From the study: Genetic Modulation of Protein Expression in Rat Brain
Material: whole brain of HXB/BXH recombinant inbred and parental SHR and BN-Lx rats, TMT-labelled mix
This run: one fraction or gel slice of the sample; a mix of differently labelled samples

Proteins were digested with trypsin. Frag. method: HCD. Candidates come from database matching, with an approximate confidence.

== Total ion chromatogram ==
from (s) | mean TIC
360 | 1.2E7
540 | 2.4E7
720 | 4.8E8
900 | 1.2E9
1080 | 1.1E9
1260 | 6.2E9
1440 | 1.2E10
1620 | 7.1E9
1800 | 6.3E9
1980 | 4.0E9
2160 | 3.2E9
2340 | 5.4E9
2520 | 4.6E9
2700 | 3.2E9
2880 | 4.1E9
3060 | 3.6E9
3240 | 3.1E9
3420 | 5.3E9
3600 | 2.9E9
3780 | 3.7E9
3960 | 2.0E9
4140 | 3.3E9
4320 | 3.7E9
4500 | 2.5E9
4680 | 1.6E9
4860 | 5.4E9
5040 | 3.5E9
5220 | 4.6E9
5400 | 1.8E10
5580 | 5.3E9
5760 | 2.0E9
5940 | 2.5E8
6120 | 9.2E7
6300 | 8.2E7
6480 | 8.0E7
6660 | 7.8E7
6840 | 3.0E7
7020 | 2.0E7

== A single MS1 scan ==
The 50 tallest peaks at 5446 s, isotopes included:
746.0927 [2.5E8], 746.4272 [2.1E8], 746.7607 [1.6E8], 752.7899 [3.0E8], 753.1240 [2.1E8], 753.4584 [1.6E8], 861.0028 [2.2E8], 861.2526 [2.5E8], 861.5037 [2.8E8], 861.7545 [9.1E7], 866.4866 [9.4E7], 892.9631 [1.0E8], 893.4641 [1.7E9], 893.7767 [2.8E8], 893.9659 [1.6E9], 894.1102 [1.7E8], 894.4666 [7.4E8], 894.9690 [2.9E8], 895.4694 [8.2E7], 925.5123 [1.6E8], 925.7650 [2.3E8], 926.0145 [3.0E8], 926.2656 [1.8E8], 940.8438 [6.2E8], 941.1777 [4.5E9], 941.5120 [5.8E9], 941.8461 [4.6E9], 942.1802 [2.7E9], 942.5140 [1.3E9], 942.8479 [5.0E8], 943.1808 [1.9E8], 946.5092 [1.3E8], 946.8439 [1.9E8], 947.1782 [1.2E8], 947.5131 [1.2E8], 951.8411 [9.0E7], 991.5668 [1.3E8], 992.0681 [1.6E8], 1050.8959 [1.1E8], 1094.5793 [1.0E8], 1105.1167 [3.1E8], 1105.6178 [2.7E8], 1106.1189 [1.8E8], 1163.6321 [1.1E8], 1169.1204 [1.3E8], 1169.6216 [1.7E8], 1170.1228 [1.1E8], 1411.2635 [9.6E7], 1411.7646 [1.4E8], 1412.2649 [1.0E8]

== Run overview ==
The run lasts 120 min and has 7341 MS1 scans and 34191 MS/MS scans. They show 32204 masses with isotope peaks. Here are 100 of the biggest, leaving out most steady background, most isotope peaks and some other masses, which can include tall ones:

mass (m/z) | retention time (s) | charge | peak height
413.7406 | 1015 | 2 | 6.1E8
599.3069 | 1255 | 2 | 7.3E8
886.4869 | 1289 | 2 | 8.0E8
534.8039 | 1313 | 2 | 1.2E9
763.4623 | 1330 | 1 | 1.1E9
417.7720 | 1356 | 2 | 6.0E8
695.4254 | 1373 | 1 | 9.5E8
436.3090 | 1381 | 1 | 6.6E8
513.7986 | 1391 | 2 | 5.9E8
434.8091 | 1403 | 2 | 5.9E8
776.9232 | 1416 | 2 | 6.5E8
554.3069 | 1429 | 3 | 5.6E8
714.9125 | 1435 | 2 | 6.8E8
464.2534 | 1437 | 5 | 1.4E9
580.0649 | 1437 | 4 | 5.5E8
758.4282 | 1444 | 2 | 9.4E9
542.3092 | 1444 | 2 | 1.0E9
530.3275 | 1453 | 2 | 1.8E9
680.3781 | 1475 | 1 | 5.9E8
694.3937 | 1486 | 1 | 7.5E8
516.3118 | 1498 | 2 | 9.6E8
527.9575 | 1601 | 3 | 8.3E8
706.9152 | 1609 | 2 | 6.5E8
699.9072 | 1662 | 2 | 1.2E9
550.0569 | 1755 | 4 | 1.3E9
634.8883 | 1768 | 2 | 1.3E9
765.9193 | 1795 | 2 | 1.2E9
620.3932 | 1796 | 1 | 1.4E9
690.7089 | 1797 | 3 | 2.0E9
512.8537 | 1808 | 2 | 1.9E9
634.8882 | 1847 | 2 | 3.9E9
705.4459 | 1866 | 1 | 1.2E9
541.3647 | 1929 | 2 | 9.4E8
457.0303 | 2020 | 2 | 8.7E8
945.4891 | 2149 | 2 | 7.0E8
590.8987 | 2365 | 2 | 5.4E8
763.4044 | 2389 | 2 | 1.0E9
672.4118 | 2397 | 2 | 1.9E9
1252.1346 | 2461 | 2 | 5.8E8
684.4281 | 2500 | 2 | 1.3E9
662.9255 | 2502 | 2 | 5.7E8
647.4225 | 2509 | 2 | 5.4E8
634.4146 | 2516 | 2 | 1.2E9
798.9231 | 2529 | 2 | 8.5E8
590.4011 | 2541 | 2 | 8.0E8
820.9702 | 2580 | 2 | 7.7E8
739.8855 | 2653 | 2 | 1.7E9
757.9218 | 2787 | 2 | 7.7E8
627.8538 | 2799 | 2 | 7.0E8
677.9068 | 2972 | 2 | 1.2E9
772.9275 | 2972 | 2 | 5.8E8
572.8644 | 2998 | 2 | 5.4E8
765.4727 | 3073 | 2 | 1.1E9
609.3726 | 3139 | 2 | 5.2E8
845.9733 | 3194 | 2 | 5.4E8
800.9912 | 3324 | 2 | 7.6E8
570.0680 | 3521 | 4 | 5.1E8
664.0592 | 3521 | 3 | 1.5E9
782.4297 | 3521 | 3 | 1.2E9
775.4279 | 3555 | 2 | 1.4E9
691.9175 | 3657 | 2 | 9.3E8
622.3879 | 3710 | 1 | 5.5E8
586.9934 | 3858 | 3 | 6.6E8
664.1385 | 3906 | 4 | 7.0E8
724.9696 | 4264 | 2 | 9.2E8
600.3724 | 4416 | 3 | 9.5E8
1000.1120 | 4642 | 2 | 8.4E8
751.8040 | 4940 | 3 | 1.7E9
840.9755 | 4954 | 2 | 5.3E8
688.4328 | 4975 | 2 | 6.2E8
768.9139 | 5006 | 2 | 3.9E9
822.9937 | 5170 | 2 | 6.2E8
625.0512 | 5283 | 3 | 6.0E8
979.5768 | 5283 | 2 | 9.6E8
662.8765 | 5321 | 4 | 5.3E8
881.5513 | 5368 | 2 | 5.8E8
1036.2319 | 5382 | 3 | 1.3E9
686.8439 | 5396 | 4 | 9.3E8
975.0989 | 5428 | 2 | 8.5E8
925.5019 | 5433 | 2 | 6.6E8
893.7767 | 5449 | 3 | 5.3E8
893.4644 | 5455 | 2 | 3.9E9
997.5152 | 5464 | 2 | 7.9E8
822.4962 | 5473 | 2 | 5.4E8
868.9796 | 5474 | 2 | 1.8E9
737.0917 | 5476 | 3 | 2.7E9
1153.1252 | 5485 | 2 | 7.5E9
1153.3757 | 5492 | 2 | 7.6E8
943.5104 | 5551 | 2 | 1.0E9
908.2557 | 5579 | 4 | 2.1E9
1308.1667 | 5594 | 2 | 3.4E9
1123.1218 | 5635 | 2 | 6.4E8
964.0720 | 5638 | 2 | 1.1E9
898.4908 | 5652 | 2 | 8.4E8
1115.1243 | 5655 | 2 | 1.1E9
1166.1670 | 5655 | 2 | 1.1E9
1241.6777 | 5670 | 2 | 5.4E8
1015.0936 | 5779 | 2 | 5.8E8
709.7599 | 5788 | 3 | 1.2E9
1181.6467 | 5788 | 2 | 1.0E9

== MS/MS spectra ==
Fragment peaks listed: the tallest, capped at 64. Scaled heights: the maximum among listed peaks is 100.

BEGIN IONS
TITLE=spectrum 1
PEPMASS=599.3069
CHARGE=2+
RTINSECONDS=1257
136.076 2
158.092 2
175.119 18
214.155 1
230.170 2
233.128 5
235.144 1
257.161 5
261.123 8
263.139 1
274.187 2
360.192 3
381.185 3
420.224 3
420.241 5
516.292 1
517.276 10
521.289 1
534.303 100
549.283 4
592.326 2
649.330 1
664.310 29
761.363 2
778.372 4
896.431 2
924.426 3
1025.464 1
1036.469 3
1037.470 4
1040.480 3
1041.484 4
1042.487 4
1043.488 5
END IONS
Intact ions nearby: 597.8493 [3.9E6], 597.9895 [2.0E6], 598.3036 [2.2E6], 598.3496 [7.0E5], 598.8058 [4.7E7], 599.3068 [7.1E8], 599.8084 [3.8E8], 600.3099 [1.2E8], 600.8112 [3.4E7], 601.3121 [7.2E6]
Identified fragments: 175.119 y1 +R, 274.187 y2 +V, 534.303 y4 +PY, 649.330 y5 +D, 778.372 y6 +E, 420.241 b1 +(tmtpro)-D, 549.283 b2 +E, 664.310 b3 +D, 761.363 b4 +P, 924.426 b5 +Y, 158.092 y1-NH3, 257.161 y2-NH3, 420.224 y3-NH3, 516.292 y4-H2O, 517.276 y4-NH3, 521.289 a2, 896.431 a5, 233.128 int PY-CO, 235.144 int YV-CO, 261.123 int PY, 263.139 int YV, 360.192 int PYV, 136.076 imm Y
Peptide call: (tmtpro)-DEDPYVR
Confidence in the match: 99%
Could also be: -

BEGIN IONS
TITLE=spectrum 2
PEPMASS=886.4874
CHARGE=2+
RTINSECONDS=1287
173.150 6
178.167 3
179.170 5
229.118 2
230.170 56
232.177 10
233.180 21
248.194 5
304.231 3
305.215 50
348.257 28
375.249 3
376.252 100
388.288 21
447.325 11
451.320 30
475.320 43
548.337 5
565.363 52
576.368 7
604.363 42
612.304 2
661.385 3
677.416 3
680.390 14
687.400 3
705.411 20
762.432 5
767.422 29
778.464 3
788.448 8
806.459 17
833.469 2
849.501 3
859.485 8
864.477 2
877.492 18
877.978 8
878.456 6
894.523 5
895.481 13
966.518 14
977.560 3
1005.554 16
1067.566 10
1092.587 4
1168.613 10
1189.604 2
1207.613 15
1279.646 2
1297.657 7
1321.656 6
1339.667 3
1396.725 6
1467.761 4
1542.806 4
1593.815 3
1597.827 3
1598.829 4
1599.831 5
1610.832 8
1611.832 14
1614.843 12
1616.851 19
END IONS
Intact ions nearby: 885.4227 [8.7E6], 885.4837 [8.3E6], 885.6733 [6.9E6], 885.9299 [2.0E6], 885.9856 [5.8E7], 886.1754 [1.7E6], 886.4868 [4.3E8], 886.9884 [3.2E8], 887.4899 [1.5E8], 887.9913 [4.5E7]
Identified fragments: 451.320 y1 +K(tmtpro), 565.363 y2 +N, 680.390 y3 +D, 767.422 y4 +S, 895.481 y5 +Q, 966.518 y6 +A, 1067.566 y7 +T, 1168.613 y8 +T, 1297.657 y9 +E, 1396.725 y10 +V, 376.252 b1 +(tmtpro)-A, 475.320 b2 +V, 604.363 b3 +E, 705.411 b4 +T, 806.459 b5 +T, 877.492 b6 +A, 1005.554 b7 +Q, 1092.587 b8 +S, 1207.613 b9 +D, 1321.656 b10 +N, 548.337 y2-NH3, 878.456 y5-NH3, 1279.646 y9-H2O, 687.400 b4-H2O, 788.448 b5-H2O, 859.485 b6-H2O, 1189.604 b9-H2O, 348.257 a1, 447.325 a2, 576.368 a3, 677.416 a4, 778.464 a5, 849.501 a6, 977.560 a7, 877.978 p-NH3 2+, 229.118 int VE, 305.215 cleaved tag
Peptide call: (tmtpro)-AVETTAQSDNK(tmtpro)
Confidence in the match: 99%
Could also be: -

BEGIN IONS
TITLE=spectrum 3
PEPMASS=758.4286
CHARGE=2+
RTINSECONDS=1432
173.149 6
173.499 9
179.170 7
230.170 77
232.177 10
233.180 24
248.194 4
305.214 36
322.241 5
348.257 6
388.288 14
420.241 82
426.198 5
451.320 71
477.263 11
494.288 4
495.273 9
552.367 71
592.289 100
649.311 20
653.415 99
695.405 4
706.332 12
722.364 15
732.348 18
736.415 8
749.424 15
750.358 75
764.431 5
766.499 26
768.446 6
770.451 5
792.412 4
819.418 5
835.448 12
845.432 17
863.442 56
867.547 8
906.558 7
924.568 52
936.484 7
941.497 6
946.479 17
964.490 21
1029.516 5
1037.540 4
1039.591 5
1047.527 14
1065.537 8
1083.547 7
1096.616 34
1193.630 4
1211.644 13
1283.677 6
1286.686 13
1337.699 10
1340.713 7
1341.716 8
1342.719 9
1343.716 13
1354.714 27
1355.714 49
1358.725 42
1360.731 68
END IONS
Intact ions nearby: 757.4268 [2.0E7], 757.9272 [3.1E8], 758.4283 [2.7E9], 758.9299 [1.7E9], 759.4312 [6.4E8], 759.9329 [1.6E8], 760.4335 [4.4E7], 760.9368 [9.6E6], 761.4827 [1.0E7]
Identified fragments: 451.320 y1 +K(tmtpro), 552.367 y2 +T, 653.415 y3 +T, 766.499 y4 +I, 867.547 y5 +T, 924.568 y6 +G, 1039.591 y7 +D, 1096.616 y8 +G, 420.241 b1 +(tmtpro)-D, 477.263 b2 +G, 592.289 b3 +D, 649.311 b4 +G, 750.358 b5 +T, 863.442 b6 +I, 964.490 b7 +T, 1065.537 b8 +T, 906.558 y6-H2O, 732.348 b5-H2O, 845.432 b6-H2O, 946.479 b7-H2O, 1047.527 b8-H2O, 722.364 a5, 835.448 a6, 1037.540 a8, 749.424 p-H2O 2+, 305.214 cleaved tag
Peptide call: (tmtpro)-DGDGTITTK(tmtpro)
Confidence in the match: 99%
Could also be: -

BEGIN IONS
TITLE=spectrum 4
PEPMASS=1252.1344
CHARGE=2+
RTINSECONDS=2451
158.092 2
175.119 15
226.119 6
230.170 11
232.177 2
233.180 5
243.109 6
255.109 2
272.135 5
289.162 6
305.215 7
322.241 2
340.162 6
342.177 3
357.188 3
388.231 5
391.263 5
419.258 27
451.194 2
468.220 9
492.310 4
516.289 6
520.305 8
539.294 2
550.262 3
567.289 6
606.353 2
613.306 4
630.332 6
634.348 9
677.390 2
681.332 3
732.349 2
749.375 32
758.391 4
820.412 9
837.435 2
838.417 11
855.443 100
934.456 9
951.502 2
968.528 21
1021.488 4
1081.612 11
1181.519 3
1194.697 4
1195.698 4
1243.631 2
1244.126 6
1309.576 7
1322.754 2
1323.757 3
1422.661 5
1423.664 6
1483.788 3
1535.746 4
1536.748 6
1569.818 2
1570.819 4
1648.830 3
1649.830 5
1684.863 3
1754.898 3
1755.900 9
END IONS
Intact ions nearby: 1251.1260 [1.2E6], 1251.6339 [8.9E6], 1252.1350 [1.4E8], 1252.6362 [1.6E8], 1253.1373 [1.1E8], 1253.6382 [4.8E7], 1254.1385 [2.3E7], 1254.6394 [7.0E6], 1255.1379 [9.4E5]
Identified fragments: 175.119 y1 +R, 289.162 y2 +N, 388.231 y3 +V, 516.289 y4 +Q, 630.332 y5 +N, 758.391 y6 +Q, 855.443 y7 +P, 968.528 y8 +I, 1081.612 y9 +I, 1194.697 y10 +I, 1322.754 y11 +Q, 1569.818 y13 +SC(cam), 1754.898 y15 +AN, 419.258 b1 +(tmtpro)-N, 520.305 b2 +T, 634.348 b3 +N, 749.375 b4 +D, 820.412 b5 +A, 934.456 b6 +N, 1021.488 b7 +S, 1181.519 b8 +C(cam), 1309.576 b9 +Q, 1422.661 b10 +I, 1535.746 b11 +I, 1648.830 b12 +I, 158.092 y1-NH3, 272.135 y2-NH3, 613.306 y5-NH3, 838.417 y7-NH3, 951.502 y8-NH3, 732.349 b4-NH3, 391.263 a1, 492.310 a2, 606.353 a3, 1243.631 p-NH3 2+, 226.119 int PQ, 243.109 int QN, 340.162 int PQN, 342.177 int NQV, 468.220 int PQNQ, 567.289 int PQNQV, 681.332 int PQNQVN, 305.215 cleaved tag, 1195.698 y10 13C, 1323.757 y11 13C, 1423.664 b10 13C, 1536.748 b11 13C, 1649.830 b12 13C
Peptide call: (tmtpro)-NTNDANSC(cam)QIIIPQNQVNR
Confidence in the match: 99%
Could also be: -

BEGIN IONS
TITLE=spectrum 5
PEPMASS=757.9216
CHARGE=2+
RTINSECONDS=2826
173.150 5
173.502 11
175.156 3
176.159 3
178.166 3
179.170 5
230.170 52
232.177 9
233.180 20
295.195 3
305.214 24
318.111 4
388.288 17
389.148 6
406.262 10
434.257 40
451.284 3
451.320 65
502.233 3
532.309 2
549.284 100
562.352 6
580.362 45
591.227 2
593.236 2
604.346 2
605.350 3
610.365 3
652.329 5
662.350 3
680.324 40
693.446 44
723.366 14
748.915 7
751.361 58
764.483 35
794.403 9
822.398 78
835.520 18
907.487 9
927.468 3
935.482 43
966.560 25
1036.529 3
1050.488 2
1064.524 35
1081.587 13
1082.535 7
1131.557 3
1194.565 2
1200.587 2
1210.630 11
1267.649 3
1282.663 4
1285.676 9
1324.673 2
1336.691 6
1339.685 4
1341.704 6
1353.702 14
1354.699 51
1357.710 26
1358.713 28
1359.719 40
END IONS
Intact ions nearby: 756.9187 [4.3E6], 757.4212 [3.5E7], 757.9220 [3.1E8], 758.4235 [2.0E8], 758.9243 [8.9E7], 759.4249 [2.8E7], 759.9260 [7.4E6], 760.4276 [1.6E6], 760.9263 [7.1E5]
Identified fragments: 451.320 y1 +K(tmtpro), 580.362 y2 +E, 693.446 y3 +L, 764.483 y4 +A, 835.520 y5 +A, 966.560 y6 +M, 1081.587 y7 +D, 434.257 b1 +(tmtpro)-E, 549.284 b2 +D, 680.324 b3 +M, 751.361 b4 +A, 822.398 b5 +A, 935.482 b6 +L, 1064.524 b7 +E, 562.352 y2-H2O, 406.262 a1, 652.329 a3, 723.366 a4, 794.403 a5, 907.487 a6, 1036.529 a7, 748.915 p-H2O 2+, 318.111 int DMA, 389.148 int DMAA, 305.214 cleaved tag
Peptide call: (tmtpro)-EDMAALEK(tmtpro)
Confidence in the match: 99%
Could also be: -

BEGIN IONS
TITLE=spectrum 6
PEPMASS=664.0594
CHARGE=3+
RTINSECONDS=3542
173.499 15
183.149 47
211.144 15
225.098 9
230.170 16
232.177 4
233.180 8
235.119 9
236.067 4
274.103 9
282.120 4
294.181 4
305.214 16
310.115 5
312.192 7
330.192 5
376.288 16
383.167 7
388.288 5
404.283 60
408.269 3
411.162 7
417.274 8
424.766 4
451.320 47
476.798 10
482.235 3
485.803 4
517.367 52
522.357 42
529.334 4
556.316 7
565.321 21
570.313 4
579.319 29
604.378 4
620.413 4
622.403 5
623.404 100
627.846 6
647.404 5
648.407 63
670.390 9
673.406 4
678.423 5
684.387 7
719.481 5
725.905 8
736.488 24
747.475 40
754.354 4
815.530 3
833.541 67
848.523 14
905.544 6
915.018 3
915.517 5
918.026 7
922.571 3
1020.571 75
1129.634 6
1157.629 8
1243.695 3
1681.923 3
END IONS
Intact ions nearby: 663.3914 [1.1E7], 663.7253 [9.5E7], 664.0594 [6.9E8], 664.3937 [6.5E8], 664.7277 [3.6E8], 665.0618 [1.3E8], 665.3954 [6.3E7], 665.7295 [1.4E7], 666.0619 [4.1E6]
Identified fragments: 451.320 y1 +K(tmtpro), 522.357 y2 +A, 623.404 y3 +T, 736.488 y4 +I, 833.541 y5 +P, 417.274 y5 2+, 485.803 y6 2+ +H, 1243.695 y9 +TGD, 404.283 b1 +(tmtpro)-V, 517.367 b2 +I, 648.407 b3 +M, 747.475 b4 +V, 848.523 b5 +T, 905.544 b6 +G, 1020.571 b7 +D, 1157.629 b8 +H, 579.319 b8 2+, 627.846 b9 2+ +P, 684.387 b10 2+ +I, 815.530 y5-H2O, 408.269 y5-H2O 2+, 476.798 y6-H2O 2+, 570.313 b8-H2O 2+, 725.905 b11-H2O 2+, 376.288 a1, 620.413 a3, 719.481 a4, 1129.634 a8, 183.149 int PI-CO, 211.144 int PI, 235.119 int HP, 274.103 int TGD, 294.181 int PIT-H2O, 310.115 int GDH, 312.192 int PIT, 411.162 int TGDH, 305.214 cleaved tag
Peptide call: (tmtpro)-VIMVTGDHPITAK(tmtpro)
Confidence in the match: 99%
Could also be: -

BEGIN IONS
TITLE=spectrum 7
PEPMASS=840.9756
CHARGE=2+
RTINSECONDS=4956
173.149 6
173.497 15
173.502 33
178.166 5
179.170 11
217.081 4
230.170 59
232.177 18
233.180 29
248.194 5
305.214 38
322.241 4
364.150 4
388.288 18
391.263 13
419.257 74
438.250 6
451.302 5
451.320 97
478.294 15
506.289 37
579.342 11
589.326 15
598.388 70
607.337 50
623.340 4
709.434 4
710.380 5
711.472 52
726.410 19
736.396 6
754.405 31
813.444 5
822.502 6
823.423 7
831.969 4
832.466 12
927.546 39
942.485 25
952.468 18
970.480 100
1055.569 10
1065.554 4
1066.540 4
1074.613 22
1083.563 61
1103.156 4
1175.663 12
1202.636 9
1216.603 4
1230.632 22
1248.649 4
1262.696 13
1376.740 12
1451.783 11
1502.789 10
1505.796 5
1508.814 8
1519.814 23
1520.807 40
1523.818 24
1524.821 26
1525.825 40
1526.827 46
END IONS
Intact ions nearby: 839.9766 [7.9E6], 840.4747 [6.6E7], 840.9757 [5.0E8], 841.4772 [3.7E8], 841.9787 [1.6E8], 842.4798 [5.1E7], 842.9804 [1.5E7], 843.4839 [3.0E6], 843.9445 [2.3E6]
Identified fragments: 451.320 y1 +K(tmtpro), 598.388 y2 +F, 711.472 y3 +L, 927.546 y5 +SE, 1074.613 y6 +F, 1175.663 y7 +T, 1262.696 y8 +S, 419.257 b1 +(tmtpro)-N, 506.289 b2 +S, 607.337 b3 +T, 754.405 b4 +F, 970.480 b6 +SE, 1083.563 b7 +L, 1230.632 b8 +F, 822.502 y4-H2O, 623.340 y8-NH3 2+, 589.326 b3-H2O, 736.396 b4-H2O, 823.423 b5-H2O, 952.468 b6-H2O, 1065.554 b7-H2O, 1066.540 b7-NH3, 391.263 a1, 478.294 a2, 579.342 a3, 726.410 a4, 942.485 a6, 1055.569 a7, 1202.636 a8, 831.969 p-H2O 2+, 832.466 p-NH3 2+, 217.081 int SE, 364.150 int FSE, 305.214 cleaved tag
Peptide call: (tmtpro)-NSTFSELFK(tmtpro)
Confidence in the match: 99%
Could also be: -

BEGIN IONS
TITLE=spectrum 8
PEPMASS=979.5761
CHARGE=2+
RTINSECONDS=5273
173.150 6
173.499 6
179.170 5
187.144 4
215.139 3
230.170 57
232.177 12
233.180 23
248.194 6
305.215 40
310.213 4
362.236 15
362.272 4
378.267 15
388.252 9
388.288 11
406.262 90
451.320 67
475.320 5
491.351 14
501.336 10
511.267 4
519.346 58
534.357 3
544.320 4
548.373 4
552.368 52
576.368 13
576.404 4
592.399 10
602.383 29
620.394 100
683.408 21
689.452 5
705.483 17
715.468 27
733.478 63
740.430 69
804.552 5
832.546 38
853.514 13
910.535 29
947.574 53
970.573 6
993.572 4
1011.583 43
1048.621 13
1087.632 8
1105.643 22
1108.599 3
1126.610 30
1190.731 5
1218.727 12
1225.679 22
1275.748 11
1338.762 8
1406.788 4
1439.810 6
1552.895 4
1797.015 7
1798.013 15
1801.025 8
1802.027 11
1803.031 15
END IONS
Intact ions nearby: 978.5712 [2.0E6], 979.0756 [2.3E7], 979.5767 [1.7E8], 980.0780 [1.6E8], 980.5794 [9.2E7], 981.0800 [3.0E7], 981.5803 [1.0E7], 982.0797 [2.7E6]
Identified fragments: 451.320 y1 +K(tmtpro), 552.368 y2 +T, 683.408 y3 +M, 740.430 y4 +G, 853.514 y5 +I, 910.535 y6 +G, 1011.583 y7 +T, 1126.610 y8 +D, 1225.679 y9 +V, 1338.762 y10 +I, 1439.810 y11 +T, 1552.895 y12 +L, 406.262 b1 +(tmtpro)-T, 519.346 b2 +L, 620.394 b3 +T, 733.478 b4 +I, 832.546 b5 +V, 947.574 b6 +D, 1048.621 b7 +T, 1105.643 b8 +G, 1218.727 b9 +I, 1275.748 b10 +G, 1406.788 b11 +M, 534.357 y2-H2O, 993.572 y7-H2O, 1108.599 y8-H2O, 501.336 b2-H2O, 602.383 b3-H2O, 715.468 b4-H2O, 1087.632 b8-H2O, 378.267 a1, 491.351 a2, 592.399 a3, 705.483 a4, 804.552 a5, 1190.731 a9, 970.573 p-H2O 2+, 187.144 int LT-CO, 215.139 int LT, 305.215 cleaved tag
Peptide call: (tmtpro)-TLTIVDTGIGMTK(tmtpro)
Confidence in the match: 50%
Could also be: (tmtpro)-TLTLVDTGIGMTK(tmtpro) [50%]
These differ only by I and L, which have the same mass.

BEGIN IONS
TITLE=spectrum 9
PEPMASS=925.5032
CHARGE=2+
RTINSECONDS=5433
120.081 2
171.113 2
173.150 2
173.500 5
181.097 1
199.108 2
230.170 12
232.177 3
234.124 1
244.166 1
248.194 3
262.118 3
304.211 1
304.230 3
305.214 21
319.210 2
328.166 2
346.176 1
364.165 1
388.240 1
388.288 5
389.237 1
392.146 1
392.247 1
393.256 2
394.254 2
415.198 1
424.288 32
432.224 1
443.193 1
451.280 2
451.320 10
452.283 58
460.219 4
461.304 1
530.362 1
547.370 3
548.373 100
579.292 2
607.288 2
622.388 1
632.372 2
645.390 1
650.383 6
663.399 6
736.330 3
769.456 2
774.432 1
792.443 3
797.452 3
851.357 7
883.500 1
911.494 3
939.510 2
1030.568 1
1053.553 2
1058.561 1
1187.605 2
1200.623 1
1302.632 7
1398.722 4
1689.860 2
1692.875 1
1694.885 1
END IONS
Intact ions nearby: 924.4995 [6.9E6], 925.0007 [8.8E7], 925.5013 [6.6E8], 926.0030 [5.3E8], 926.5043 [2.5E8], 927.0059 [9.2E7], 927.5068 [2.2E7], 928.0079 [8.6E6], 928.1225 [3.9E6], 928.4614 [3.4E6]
Identified fragments: 451.320 y1 +K(tmtpro), 548.373 y2 +P, 663.399 y3 +D, 792.443 y4 +E, 939.510 y5 +F, 1053.553 y6 +N, 1200.623 y7 +F, 1398.722 y9 +PT, 452.283 b1 +(tmtpro)-F, 650.383 b3 +PT, 797.452 b4 +F, 911.494 b5 +N, 1058.561 b6 +F, 1187.605 b7 +E, 1302.632 b8 +D, 530.362 y2-H2O, 645.390 y3-H2O, 774.432 y4-H2O, 632.372 b3-H2O, 424.288 a1, 622.388 a3, 769.456 a4, 883.500 a5, 1030.568 a6, 171.113 int PT-CO, 181.097 int PT-H2O, 199.108 int PT, 234.124 int FN-CO, 262.118 int FN, 328.166 int PTF-H2O, 346.176 int PTF, 392.146 int FED, 460.219 int PTFN, 607.288 int PTFNF, 736.330 int PTFNFE, 120.081 imm F, 305.214 cleaved tag
Peptide call: (tmtpro)-FPTFNFEDPK(tmtpro)
Confidence in the match: 99%
Could also be: -

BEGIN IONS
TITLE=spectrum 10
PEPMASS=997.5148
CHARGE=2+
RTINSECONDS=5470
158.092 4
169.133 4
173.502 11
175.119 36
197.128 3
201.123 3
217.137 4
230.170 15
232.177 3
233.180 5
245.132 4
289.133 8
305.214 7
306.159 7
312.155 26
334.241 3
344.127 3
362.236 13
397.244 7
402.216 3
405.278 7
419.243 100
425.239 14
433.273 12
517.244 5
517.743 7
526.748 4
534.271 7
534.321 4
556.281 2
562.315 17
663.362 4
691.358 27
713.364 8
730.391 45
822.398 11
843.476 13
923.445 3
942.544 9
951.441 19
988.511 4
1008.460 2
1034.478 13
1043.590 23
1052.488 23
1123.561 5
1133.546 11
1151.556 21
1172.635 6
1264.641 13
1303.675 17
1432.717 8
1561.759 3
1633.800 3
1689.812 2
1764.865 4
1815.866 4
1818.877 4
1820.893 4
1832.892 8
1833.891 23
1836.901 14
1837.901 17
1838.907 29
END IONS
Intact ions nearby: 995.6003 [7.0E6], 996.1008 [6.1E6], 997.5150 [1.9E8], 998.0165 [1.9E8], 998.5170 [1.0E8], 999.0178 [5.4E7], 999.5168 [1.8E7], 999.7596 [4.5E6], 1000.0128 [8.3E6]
Identified fragments: 175.119 y1 +R, 306.159 y2 +M, 419.243 y3 +I, 534.271 y4 +D, 730.391 y6 +PV, 843.476 y7 +I, 942.544 y8 +V, 1043.590 y9 +T, 1172.635 y10 +E, 1303.675 y11 +M, 1432.717 y12 +E, 1561.759 y13 +E, 362.236 b1 +(tmtpro)-G, 433.273 b2 +A, 562.315 b3 +E, 691.358 b4 +E, 822.398 b5 +M, 951.441 b6 +E, 1052.488 b7 +T, 1151.556 b8 +V, 1264.641 b9 +I, 158.092 y1-NH3, 289.133 y2-NH3, 402.216 y3-NH3, 517.244 y4-NH3, 713.364 y6-NH3, 1034.478 b7-H2O, 1133.546 b8-H2O, 334.241 a1, 405.278 a2, 534.321 a3, 663.362 a4, 923.445 a6, 1123.561 a8, 988.511 p-H2O 2+, 169.133 int PV-CO, 197.128 int PV, 201.123 int TV, 217.137 int IM-CO, 245.132 int IM, 312.155 int PVD, 425.239 int IPVD, 556.281 int PVDIM, 305.214 cleaved tag
Peptide call: (tmtpro)-GAEEMETVIPVDIMR
Confidence in the match: 99%
Could also be: -

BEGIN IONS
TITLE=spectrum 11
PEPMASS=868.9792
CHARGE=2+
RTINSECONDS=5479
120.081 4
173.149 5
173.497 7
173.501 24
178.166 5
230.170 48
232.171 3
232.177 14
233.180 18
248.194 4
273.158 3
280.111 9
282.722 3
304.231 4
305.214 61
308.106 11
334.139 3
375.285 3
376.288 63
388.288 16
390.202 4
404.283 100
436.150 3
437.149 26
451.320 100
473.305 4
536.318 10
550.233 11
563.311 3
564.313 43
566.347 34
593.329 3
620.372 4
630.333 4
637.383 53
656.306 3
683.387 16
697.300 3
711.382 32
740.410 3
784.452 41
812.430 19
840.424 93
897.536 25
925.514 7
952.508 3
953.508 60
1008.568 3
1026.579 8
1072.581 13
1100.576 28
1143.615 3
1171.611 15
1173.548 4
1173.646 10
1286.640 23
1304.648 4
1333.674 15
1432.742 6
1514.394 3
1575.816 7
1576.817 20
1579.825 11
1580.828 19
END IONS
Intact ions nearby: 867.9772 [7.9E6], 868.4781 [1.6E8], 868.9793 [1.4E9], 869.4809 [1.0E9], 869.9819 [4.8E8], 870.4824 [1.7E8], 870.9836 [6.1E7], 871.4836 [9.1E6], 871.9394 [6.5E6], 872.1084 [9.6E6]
Identified fragments: 451.320 y1 +K(tmtpro), 566.347 y2 +D, 637.383 y3 +A, 784.452 y4 +F, 897.536 y5 +L, 1026.579 y6 +E, 1173.646 y7 +F, 1333.674 y8 +C(cam), 404.283 b1 +(tmtpro)-V, 564.313 b2 +C(cam), 711.382 b3 +F, 840.424 b4 +E, 953.508 b5 +L, 1100.576 b6 +F, 1171.611 b7 +A, 1286.640 b8 +D, 1008.568 y6-H2O, 376.288 a1, 536.318 a2, 683.387 a3, 812.430 a4, 925.514 a5, 1072.581 a6, 1143.615 a7, 280.111 int C(cam)F-CO, 308.106 int C(cam)F, 334.139 int FAD, 390.202 int FEL, 437.149 int C(cam)FE, 550.233 int C(cam)FEL, 120.081 imm F, 305.214 cleaved tag
Peptide call: (tmtpro)-VC(cam)FELFADK(tmtpro)
Confidence in the match: 99%
Could also be: -

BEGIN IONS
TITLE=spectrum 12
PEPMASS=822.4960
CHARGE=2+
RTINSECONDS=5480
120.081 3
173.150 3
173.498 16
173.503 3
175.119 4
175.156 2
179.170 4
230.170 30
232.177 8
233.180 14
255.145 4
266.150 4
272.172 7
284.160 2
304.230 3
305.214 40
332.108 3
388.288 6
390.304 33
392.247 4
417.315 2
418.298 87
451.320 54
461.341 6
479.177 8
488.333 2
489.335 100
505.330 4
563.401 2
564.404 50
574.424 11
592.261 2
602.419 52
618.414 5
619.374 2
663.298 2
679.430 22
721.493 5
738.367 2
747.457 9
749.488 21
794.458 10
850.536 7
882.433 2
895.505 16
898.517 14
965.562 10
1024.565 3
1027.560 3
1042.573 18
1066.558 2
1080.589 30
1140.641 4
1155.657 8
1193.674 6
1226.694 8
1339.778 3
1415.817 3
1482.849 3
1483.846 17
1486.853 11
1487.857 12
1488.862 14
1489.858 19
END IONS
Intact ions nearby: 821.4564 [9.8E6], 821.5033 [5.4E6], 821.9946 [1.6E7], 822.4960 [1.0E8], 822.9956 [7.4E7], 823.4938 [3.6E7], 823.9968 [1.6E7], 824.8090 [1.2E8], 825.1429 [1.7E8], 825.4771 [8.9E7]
Identified fragments: 451.320 y1 +K(tmtpro), 564.404 y2 +I, 679.430 y3 +D, 794.458 y4 +D, 895.505 y5 +T, 1042.573 y6 +F, 1155.657 y7 +I, 1226.694 y8 +A, 418.298 b1 +(tmtpro)-L, 489.335 b2 +A, 602.419 b3 +I, 749.488 b4 +F, 850.536 b5 +T, 965.562 b6 +D, 1080.589 b7 +D, 1193.674 b8 +I, 1024.565 y6-H2O, 390.304 a1, 461.341 a2, 574.424 a3, 721.493 a4, 332.108 int TDD, 479.177 int FTDD, 120.081 imm F, 305.214 cleaved tag
Peptide call: (tmtpro)-LAIFTDDIK(tmtpro)
Confidence in the match: 99%
Could also be: -

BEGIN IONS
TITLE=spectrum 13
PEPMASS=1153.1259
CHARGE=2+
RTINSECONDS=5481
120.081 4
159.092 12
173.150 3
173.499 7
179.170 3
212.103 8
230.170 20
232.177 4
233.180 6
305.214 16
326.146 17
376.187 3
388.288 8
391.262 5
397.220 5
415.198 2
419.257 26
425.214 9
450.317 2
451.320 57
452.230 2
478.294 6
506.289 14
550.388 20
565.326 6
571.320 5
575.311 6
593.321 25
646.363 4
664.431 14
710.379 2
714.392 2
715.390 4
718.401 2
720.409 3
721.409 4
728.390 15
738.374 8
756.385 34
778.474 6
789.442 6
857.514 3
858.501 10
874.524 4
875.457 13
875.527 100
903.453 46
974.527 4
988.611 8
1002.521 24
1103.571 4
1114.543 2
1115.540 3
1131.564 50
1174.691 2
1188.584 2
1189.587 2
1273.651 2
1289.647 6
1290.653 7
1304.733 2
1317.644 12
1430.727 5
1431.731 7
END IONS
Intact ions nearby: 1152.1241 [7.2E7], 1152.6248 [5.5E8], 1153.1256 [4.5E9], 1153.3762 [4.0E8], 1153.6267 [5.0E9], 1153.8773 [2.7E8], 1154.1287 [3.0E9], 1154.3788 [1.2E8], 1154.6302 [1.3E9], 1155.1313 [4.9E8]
Identified fragments: 451.320 y1 +K(tmtpro), 550.388 y2 +V, 664.431 y3 +N, 778.474 y4 +N, 875.527 y5 +P, 988.611 y6 +I, 1174.691 y7 +W, 419.257 b1 +(tmtpro)-N, 506.289 b2 +S, 593.321 b3 +S, 756.385 b4 +Y, 903.453 b5 +F, 1002.521 b6 +V, 1131.564 b7 +E, 1317.644 b8 +W, 1430.727 b9 +I, 858.501 y5-NH3, 575.311 b3-H2O, 738.374 b4-H2O, 1114.543 b7-NH3, 391.262 a1, 478.294 a2, 565.326 a3, 728.390 a4, 875.457 a5, 974.527 a6, 1103.571 a7, 1289.647 a8, 212.103 int PN, 326.146 int PNN, 376.187 int FVE, 415.198 int VEW, 425.214 int PNNV, 120.081 imm F, 159.092 imm W, 305.214 cleaved tag, 1115.540 b7-NH3 13C, 1290.653 a8 13C, 1431.731 b9 13C
Peptide call: (tmtpro)-NSSYFVEWIPNNVK(tmtpro)
Confidence in the match: 99%
Could also be: -

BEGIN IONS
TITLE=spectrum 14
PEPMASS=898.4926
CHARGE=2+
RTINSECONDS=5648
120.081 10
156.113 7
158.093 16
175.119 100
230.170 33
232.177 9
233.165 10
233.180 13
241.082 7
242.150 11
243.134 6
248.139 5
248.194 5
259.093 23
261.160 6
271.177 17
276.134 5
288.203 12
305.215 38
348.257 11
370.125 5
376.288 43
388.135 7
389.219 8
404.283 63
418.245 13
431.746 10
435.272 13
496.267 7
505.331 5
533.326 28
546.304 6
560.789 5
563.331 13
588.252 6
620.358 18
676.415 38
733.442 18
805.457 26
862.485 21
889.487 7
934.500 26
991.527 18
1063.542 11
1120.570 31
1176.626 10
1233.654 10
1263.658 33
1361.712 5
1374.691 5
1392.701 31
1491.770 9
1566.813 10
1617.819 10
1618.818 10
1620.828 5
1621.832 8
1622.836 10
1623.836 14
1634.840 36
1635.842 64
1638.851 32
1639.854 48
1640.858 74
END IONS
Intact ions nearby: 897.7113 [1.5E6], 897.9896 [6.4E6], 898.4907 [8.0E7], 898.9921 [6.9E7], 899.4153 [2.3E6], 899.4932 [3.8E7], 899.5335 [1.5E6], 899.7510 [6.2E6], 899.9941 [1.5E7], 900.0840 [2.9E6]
Identified fragments: 175.119 y1 +R, 288.203 y2 +L, 435.272 y3 +F, 563.331 y4 +Q, 676.415 y5 +I, 805.457 y6 +E, 934.500 y7 +E, 1063.542 y8 +E, 1176.626 y9 +L, 1263.658 y10 +S, 1392.701 y11 +E, 404.283 b1 +(tmtpro)-V, 533.326 b2 +E, 620.358 b3 +S, 733.442 b4 +L, 862.485 b5 +E, 991.527 b6 +E, 1120.570 b7 +E, 1233.654 b8 +I, 1361.712 b9 +Q, 158.093 y1-NH3, 271.177 y2-NH3, 418.245 y3-NH3, 546.304 y4-NH3, 1374.691 y11-H2O, 376.288 a1, 505.331 a2, 889.487 p-H2O 2+, 233.165 int FL-CO, 241.082 int EE-H2O, 242.150 int IQ, 243.134 int LE, 248.139 int QF-CO, 259.093 int EE, 261.160 int FL, 276.134 int QF, 370.125 int EEE-H2O, 388.135 int EEE, 389.219 int IQF, 120.081 imm F, 305.215 cleaved tag
Peptide call: (tmtpro)-VESLEEEIQFLR
Confidence in the match: 99%
Could also be: -

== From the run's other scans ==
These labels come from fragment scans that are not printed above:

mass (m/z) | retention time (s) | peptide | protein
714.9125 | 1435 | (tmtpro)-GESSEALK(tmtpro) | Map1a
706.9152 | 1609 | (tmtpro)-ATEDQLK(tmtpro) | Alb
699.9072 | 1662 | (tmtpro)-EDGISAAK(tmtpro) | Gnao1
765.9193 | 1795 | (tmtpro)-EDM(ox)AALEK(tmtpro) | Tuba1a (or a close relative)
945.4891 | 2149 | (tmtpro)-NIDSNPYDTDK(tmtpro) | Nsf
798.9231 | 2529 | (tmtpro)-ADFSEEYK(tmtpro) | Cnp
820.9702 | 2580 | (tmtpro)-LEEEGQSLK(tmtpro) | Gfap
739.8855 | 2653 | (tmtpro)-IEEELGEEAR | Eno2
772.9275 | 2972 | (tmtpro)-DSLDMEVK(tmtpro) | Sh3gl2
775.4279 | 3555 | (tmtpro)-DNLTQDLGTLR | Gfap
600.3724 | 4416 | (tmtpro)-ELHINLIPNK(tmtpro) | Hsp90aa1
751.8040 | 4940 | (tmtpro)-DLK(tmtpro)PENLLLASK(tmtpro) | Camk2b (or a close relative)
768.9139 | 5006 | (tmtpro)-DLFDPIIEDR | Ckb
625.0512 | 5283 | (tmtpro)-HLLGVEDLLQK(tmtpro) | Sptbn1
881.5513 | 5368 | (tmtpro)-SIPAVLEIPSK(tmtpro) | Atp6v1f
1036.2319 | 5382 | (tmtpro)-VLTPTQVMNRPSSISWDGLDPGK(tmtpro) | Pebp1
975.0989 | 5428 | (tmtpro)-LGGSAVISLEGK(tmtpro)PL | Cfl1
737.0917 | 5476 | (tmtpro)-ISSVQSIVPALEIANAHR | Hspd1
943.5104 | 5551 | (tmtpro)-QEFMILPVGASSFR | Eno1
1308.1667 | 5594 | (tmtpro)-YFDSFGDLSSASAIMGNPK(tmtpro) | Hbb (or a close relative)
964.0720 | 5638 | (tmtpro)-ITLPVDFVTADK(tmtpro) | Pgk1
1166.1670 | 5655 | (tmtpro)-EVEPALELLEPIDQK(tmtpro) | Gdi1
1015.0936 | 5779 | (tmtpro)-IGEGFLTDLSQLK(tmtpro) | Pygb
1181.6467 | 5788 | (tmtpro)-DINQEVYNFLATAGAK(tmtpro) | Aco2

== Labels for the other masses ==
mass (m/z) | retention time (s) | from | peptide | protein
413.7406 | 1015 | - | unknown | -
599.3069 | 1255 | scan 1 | (tmtpro)-DEDPYVR | Ap1b1 (or a close relative)
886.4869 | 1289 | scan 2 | (tmtpro)-AVETTAQSDNK(tmtpro) | Atp6v1a
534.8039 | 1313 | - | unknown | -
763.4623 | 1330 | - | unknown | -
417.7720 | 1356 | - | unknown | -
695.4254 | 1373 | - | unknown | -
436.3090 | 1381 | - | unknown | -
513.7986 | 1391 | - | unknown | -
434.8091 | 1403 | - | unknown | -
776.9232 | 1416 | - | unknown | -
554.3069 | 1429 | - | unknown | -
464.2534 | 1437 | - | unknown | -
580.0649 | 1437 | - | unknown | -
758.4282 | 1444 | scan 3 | (tmtpro)-DGDGTITTK(tmtpro) | Calm1
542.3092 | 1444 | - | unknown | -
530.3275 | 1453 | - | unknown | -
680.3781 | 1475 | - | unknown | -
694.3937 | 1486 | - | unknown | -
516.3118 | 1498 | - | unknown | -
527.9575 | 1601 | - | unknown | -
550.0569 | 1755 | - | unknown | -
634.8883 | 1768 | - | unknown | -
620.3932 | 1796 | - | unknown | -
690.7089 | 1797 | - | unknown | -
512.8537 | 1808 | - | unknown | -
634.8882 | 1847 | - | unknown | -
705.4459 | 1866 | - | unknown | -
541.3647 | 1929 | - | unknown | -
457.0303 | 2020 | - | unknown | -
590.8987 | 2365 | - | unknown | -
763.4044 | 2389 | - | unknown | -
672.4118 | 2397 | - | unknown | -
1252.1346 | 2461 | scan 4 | (tmtpro)-NTNDANSC(cam)QIIIPQNQVNR | Gdi2 (or a close relative)
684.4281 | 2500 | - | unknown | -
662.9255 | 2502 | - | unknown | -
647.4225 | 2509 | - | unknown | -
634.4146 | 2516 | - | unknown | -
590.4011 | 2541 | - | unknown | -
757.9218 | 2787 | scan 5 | (tmtpro)-EDMAALEK(tmtpro) | Tuba1a (or a close relative)
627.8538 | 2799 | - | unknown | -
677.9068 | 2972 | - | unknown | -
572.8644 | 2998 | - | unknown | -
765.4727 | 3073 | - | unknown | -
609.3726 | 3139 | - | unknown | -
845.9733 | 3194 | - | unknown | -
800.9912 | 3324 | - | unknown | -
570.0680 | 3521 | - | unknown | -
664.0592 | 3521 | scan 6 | (tmtpro)-VIMVTGDHPITAK(tmtpro) | Atp1a2 (or a close relative)
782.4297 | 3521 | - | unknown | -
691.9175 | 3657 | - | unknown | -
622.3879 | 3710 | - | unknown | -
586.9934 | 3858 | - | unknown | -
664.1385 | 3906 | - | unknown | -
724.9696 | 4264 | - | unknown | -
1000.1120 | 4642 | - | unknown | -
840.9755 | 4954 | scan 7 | (tmtpro)-NSTFSELFK(tmtpro) | Tkt
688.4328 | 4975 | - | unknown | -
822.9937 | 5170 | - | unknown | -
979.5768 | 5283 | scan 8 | (tmtpro)-TLTIVDTGIGMTK(tmtpro) (I or L uncertain) | Hsp90aa1 (or a close relative)
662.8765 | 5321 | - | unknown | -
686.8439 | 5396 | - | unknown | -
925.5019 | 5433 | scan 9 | (tmtpro)-FPTFNFEDPK(tmtpro) | Atp5pf
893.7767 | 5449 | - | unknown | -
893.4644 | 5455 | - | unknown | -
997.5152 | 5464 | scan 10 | (tmtpro)-GAEEMETVIPVDIMR | Park7
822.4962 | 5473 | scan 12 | (tmtpro)-LAIFTDDIK(tmtpro) | Stx1b
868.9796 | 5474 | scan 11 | (tmtpro)-VC(cam)FELFADK(tmtpro) | Ppia
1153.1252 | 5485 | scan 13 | (tmtpro)-NSSYFVEWIPNNVK(tmtpro) | Tubb2a (or a close relative)
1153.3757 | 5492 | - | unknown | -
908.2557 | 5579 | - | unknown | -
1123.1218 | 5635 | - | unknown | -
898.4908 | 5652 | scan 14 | (tmtpro)-VESLEEEIQFLR | Gfap
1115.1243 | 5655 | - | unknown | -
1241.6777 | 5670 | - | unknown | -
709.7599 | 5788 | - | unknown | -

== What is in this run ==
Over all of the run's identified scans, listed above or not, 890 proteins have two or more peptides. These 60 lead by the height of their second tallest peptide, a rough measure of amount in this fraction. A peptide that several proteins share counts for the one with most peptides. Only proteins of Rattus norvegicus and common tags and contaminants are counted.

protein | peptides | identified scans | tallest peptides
Fructose-bisphosphate aldolase A (Aldoa, P05065) | 8 | 31 | 3.5E9 1.7E9 9.7E8
Alpha-enolase (Eno1, P04764) | 5 | 27 | 1.1E9 1.0E9 3.6E8
Heat shock protein HSP 90-alpha (Hsp90aa1, P82995) | 8 | 58 | 9.6E8 9.5E8 7.3E7
Glial fibrillary acidic protein (Gfap, P47819) | 5 | 25 | 1.4E9 8.4E8 7.7E8
Glyceraldehyde-3-phosphate dehydrogenase (Gapdh, P04797) | 4 | 94 | 4.5E9 4.5E8 5.2E7
Syntaxin-1B (Stx1b, P61265) | 4 | 17 | 5.4E8 4.2E8 1.3E8
NADH-ubiquinone oxidoreductase 75 kDa subunit, mitochondrial (Ndufs1, Q66HF1) | 6 | 13 | 4.1E8 4.0E8 1.7E7
Rab GDP dissociation inhibitor alpha (Gdi1, P50398) | 3 | 18 | 1.1E9 3.5E8 2.6E7
Tubulin beta-2A chain (Tubb2a, P85108) (or a close relative) | 6 | 66 | 7.5E9 3.4E8 1.5E8
Non-selective voltage-gated ion channel VDAC1 (Vdac1, Q9Z2L0) | 5 | 38 | 3.4E8 3.1E8 2.8E8
Cofilin-1 (Cfl1, P45592) | 5 | 9 | 8.5E8 3.1E8 1.0E7
Phosphatidylethanolamine-binding protein 1 (Pebp1, P31044) | 2 | 9 | 1.3E9 2.8E8
Albumin (Alb, P02770) | 7 | 22 | 6.5E8 2.5E8 1.3E8
Prohibitin 1 (Phb1, P67779) | 5 | 17 | 2.7E8 2.5E8 1.2E8
WD repeat-containing protein 1 (Wdr1, Q5RKI0) | 4 | 10 | 2.9E8 2.5E8 1.6E8
Spectrin beta chain (Sptbn1, A6JQC5) | 12 | 46 | 6.0E8 2.4E8 2.2E8
Visinin-like protein 1 (Vsnl1, P62762) | 4 | 17 | 3.0E8 2.3E8 3.2E7
Microtubule-associated protein 1A (Map1a, P34926) | 10 | 22 | 6.8E8 2.2E8 4.6E7
Microtubule-associated protein 1B (Map1b, P15205) | 12 | 33 | 4.1E8 2.0E8 1.1E8
Sodium/potassium-transporting ATPase subunit alpha-3 (Atp1a3, P06687) | 7 | 27 | 3.0E8 1.9E8 9.4E7
Spectrin alpha chain, non-erythrocytic 1 (Sptan1, P16086) | 13 | 31 | 3.7E8 1.8E8 6.7E7
Aconitate hydratase, mitochondrial (Aco2, Q9ER34) | 6 | 16 | 1.0E9 1.8E8 4.4E7
Triosephosphate isomerase (Tpi1, P48500) | 4 | 9 | 4.7E8 1.8E8 2.8E7
Ubiquitin thioesterase OTUB1 (Otub1, B2RYG6) | 5 | 16 | 2.3E8 1.6E8 5.2E7
Cytoplasmic dynein 1 heavy chain 1 (Dync1h1, P38650) | 18 | 41 | 3.5E8 1.5E8 1.2E8
Endophilin-A1 (Sh3gl2, O35179) | 3 | 20 | 5.8E8 1.5E8 8.9E6
Neurofilament medium polypeptide (Nefm, P12839) | 6 | 15 | 2.6E8 1.4E8 4.8E7
calcium/calmodulin-dependent protein kinase (Camk2b, A6IKR9) | 2 | 12 | 1.7E9 1.4E8
Neurofilament light polypeptide (Nefl, P19527) | 4 | 11 | 1.4E8 1.4E8 4.1E7
NADH dehydrogenase [ubiquinone] iron-sulfur protein 2, mitochondrial (Ndufs2, Q641Y2) | 2 | 8 | 1.5E8 1.4E8
Elongation factor Tu, mitochondrial (Tufm, P85834) | 5 | 23 | 1.6E8 1.3E8 7.0E7
Tubulin alpha-1A chain (Tuba1a, P68370) (or a close relative) | 9 | 45 | 1.2E9 1.2E8 2.5E7
Dynamin-1 (Dnm1, P21575) | 12 | 43 | 1.2E8 1.1E8 9.6E7
Synaptosomal-associated protein 25 (Snap25, P60881) | 4 | 33 | 4.2E8 1.1E8 7.3E7
Contactin-1 (Cntn1, Q63198) | 5 | 23 | 1.2E8 1.1E8 8.8E7
Paralemmin-1 (Palm, Q920Q0) | 3 | 19 | 1.1E8 1.1E8 8.0E6
Phosphoglycerate mutase 1 (Pgam1, P25113) | 4 | 14 | 2.3E8 1.1E8 1.5E7
Spectrin beta chain, non-erythrocytic 2 (Sptbn2, Q9QWN8) | 7 | 11 | 2.3E8 1.1E8 3.0E7
V-type proton ATPase subunit F (Atp6v1f, P50408) | 3 | 8 | 5.8E8 1.1E8 2.9E6
ADP/ATP translocase 2 (Slc25a5, Q09073) | 2 | 9 | 4.3E8 1.0E8
Sodium/potassium-transporting ATPase subunit alpha-2 (Atp1a2, P06686) | 9 | 100 | 1.5E9 9.6E7 5.0E7
Heat shock 70 kDa protein 4L (Hspa4l, F7F2F3) | 8 | 13 | 1.2E8 9.3E7 7.1E7
14-3-3 protein epsilon (Ywhae, P62260) | 4 | 22 | 2.5E8 9.2E7 2.3E7
Clathrin heavy chain 1 (Cltc, P11442) | 8 | 27 | 2.0E8 9.1E7 6.0E7
Glucose-6-phosphate isomerase (Gpi, Q6P6V0) | 5 | 13 | 9.9E7 9.1E7 1.9E7
Dihydropyrimidinase-related protein 2 (Dpysl2, P47942) | 2 | 13 | 4.3E8 8.9E7
Myelin proteolipid protein (Plp1, P60203) | 4 | 16 | 2.5E8 8.8E7 9.9E6
60 kDa heat shock protein, mitochondrial (Hspd1, P63039) | 6 | 12 | 2.7E9 8.3E7 7.7E7
Pleckstrin and Sec7 domain containing 3 (Psd3, A0A8I5Y8H6) | 2 | 3 | 1.6E8 8.3E7
Citrate synthase, mitochondrial (Cs, Q8VHF5) | 4 | 18 | 4.4E8 8.1E7 1.4E7
Isocitrate dehydrogenase [NAD] subunit alpha, mitochondrial (Idh3a, Q99NA5) | 5 | 20 | 8.0E7 7.9E7 3.3E7
Heterogeneous nuclear ribonucleoprotein A3 (Hnrnpa3, Q6URK4) | 5 | 13 | 1.9E8 7.8E7 7.8E7
Dihydropyrimidinase-related protein 1 (Crmp1, Q62950) | 2 | 13 | 1.0E8 7.8E7
Peptidyl-prolyl cis-trans isomerase A (Ppia, P10111) | 4 | 26 | 1.8E9 7.4E7 1.8E7
Microtubule-associated protein 2 (Map2, P15146) | 11 | 27 | 9.2E7 7.2E7 7.1E7
T-complex protein 1 subunit epsilon (Cct5, Q68FQ0) | 5 | 12 | 7.4E7 7.2E7 2.9E7
Band 4.1-like protein 1 (Epb41l1, Q9WTP0) | 4 | 10 | 1.9E8 7.2E7 3.7E7
Tubulin polymerization-promoting protein (Tppp, D3ZQL7) | 3 | 9 | 9.8E7 7.2E7 8.7E5
Drebrin (Dbn1, Q07266) | 3 | 8 | 1.2E8 7.1E7 7.0E7
Polyadenylate-binding protein 1 (Pabpc1, Q9EPH8) | 5 | 10 | 9.0E7 7.0E7 3.3E7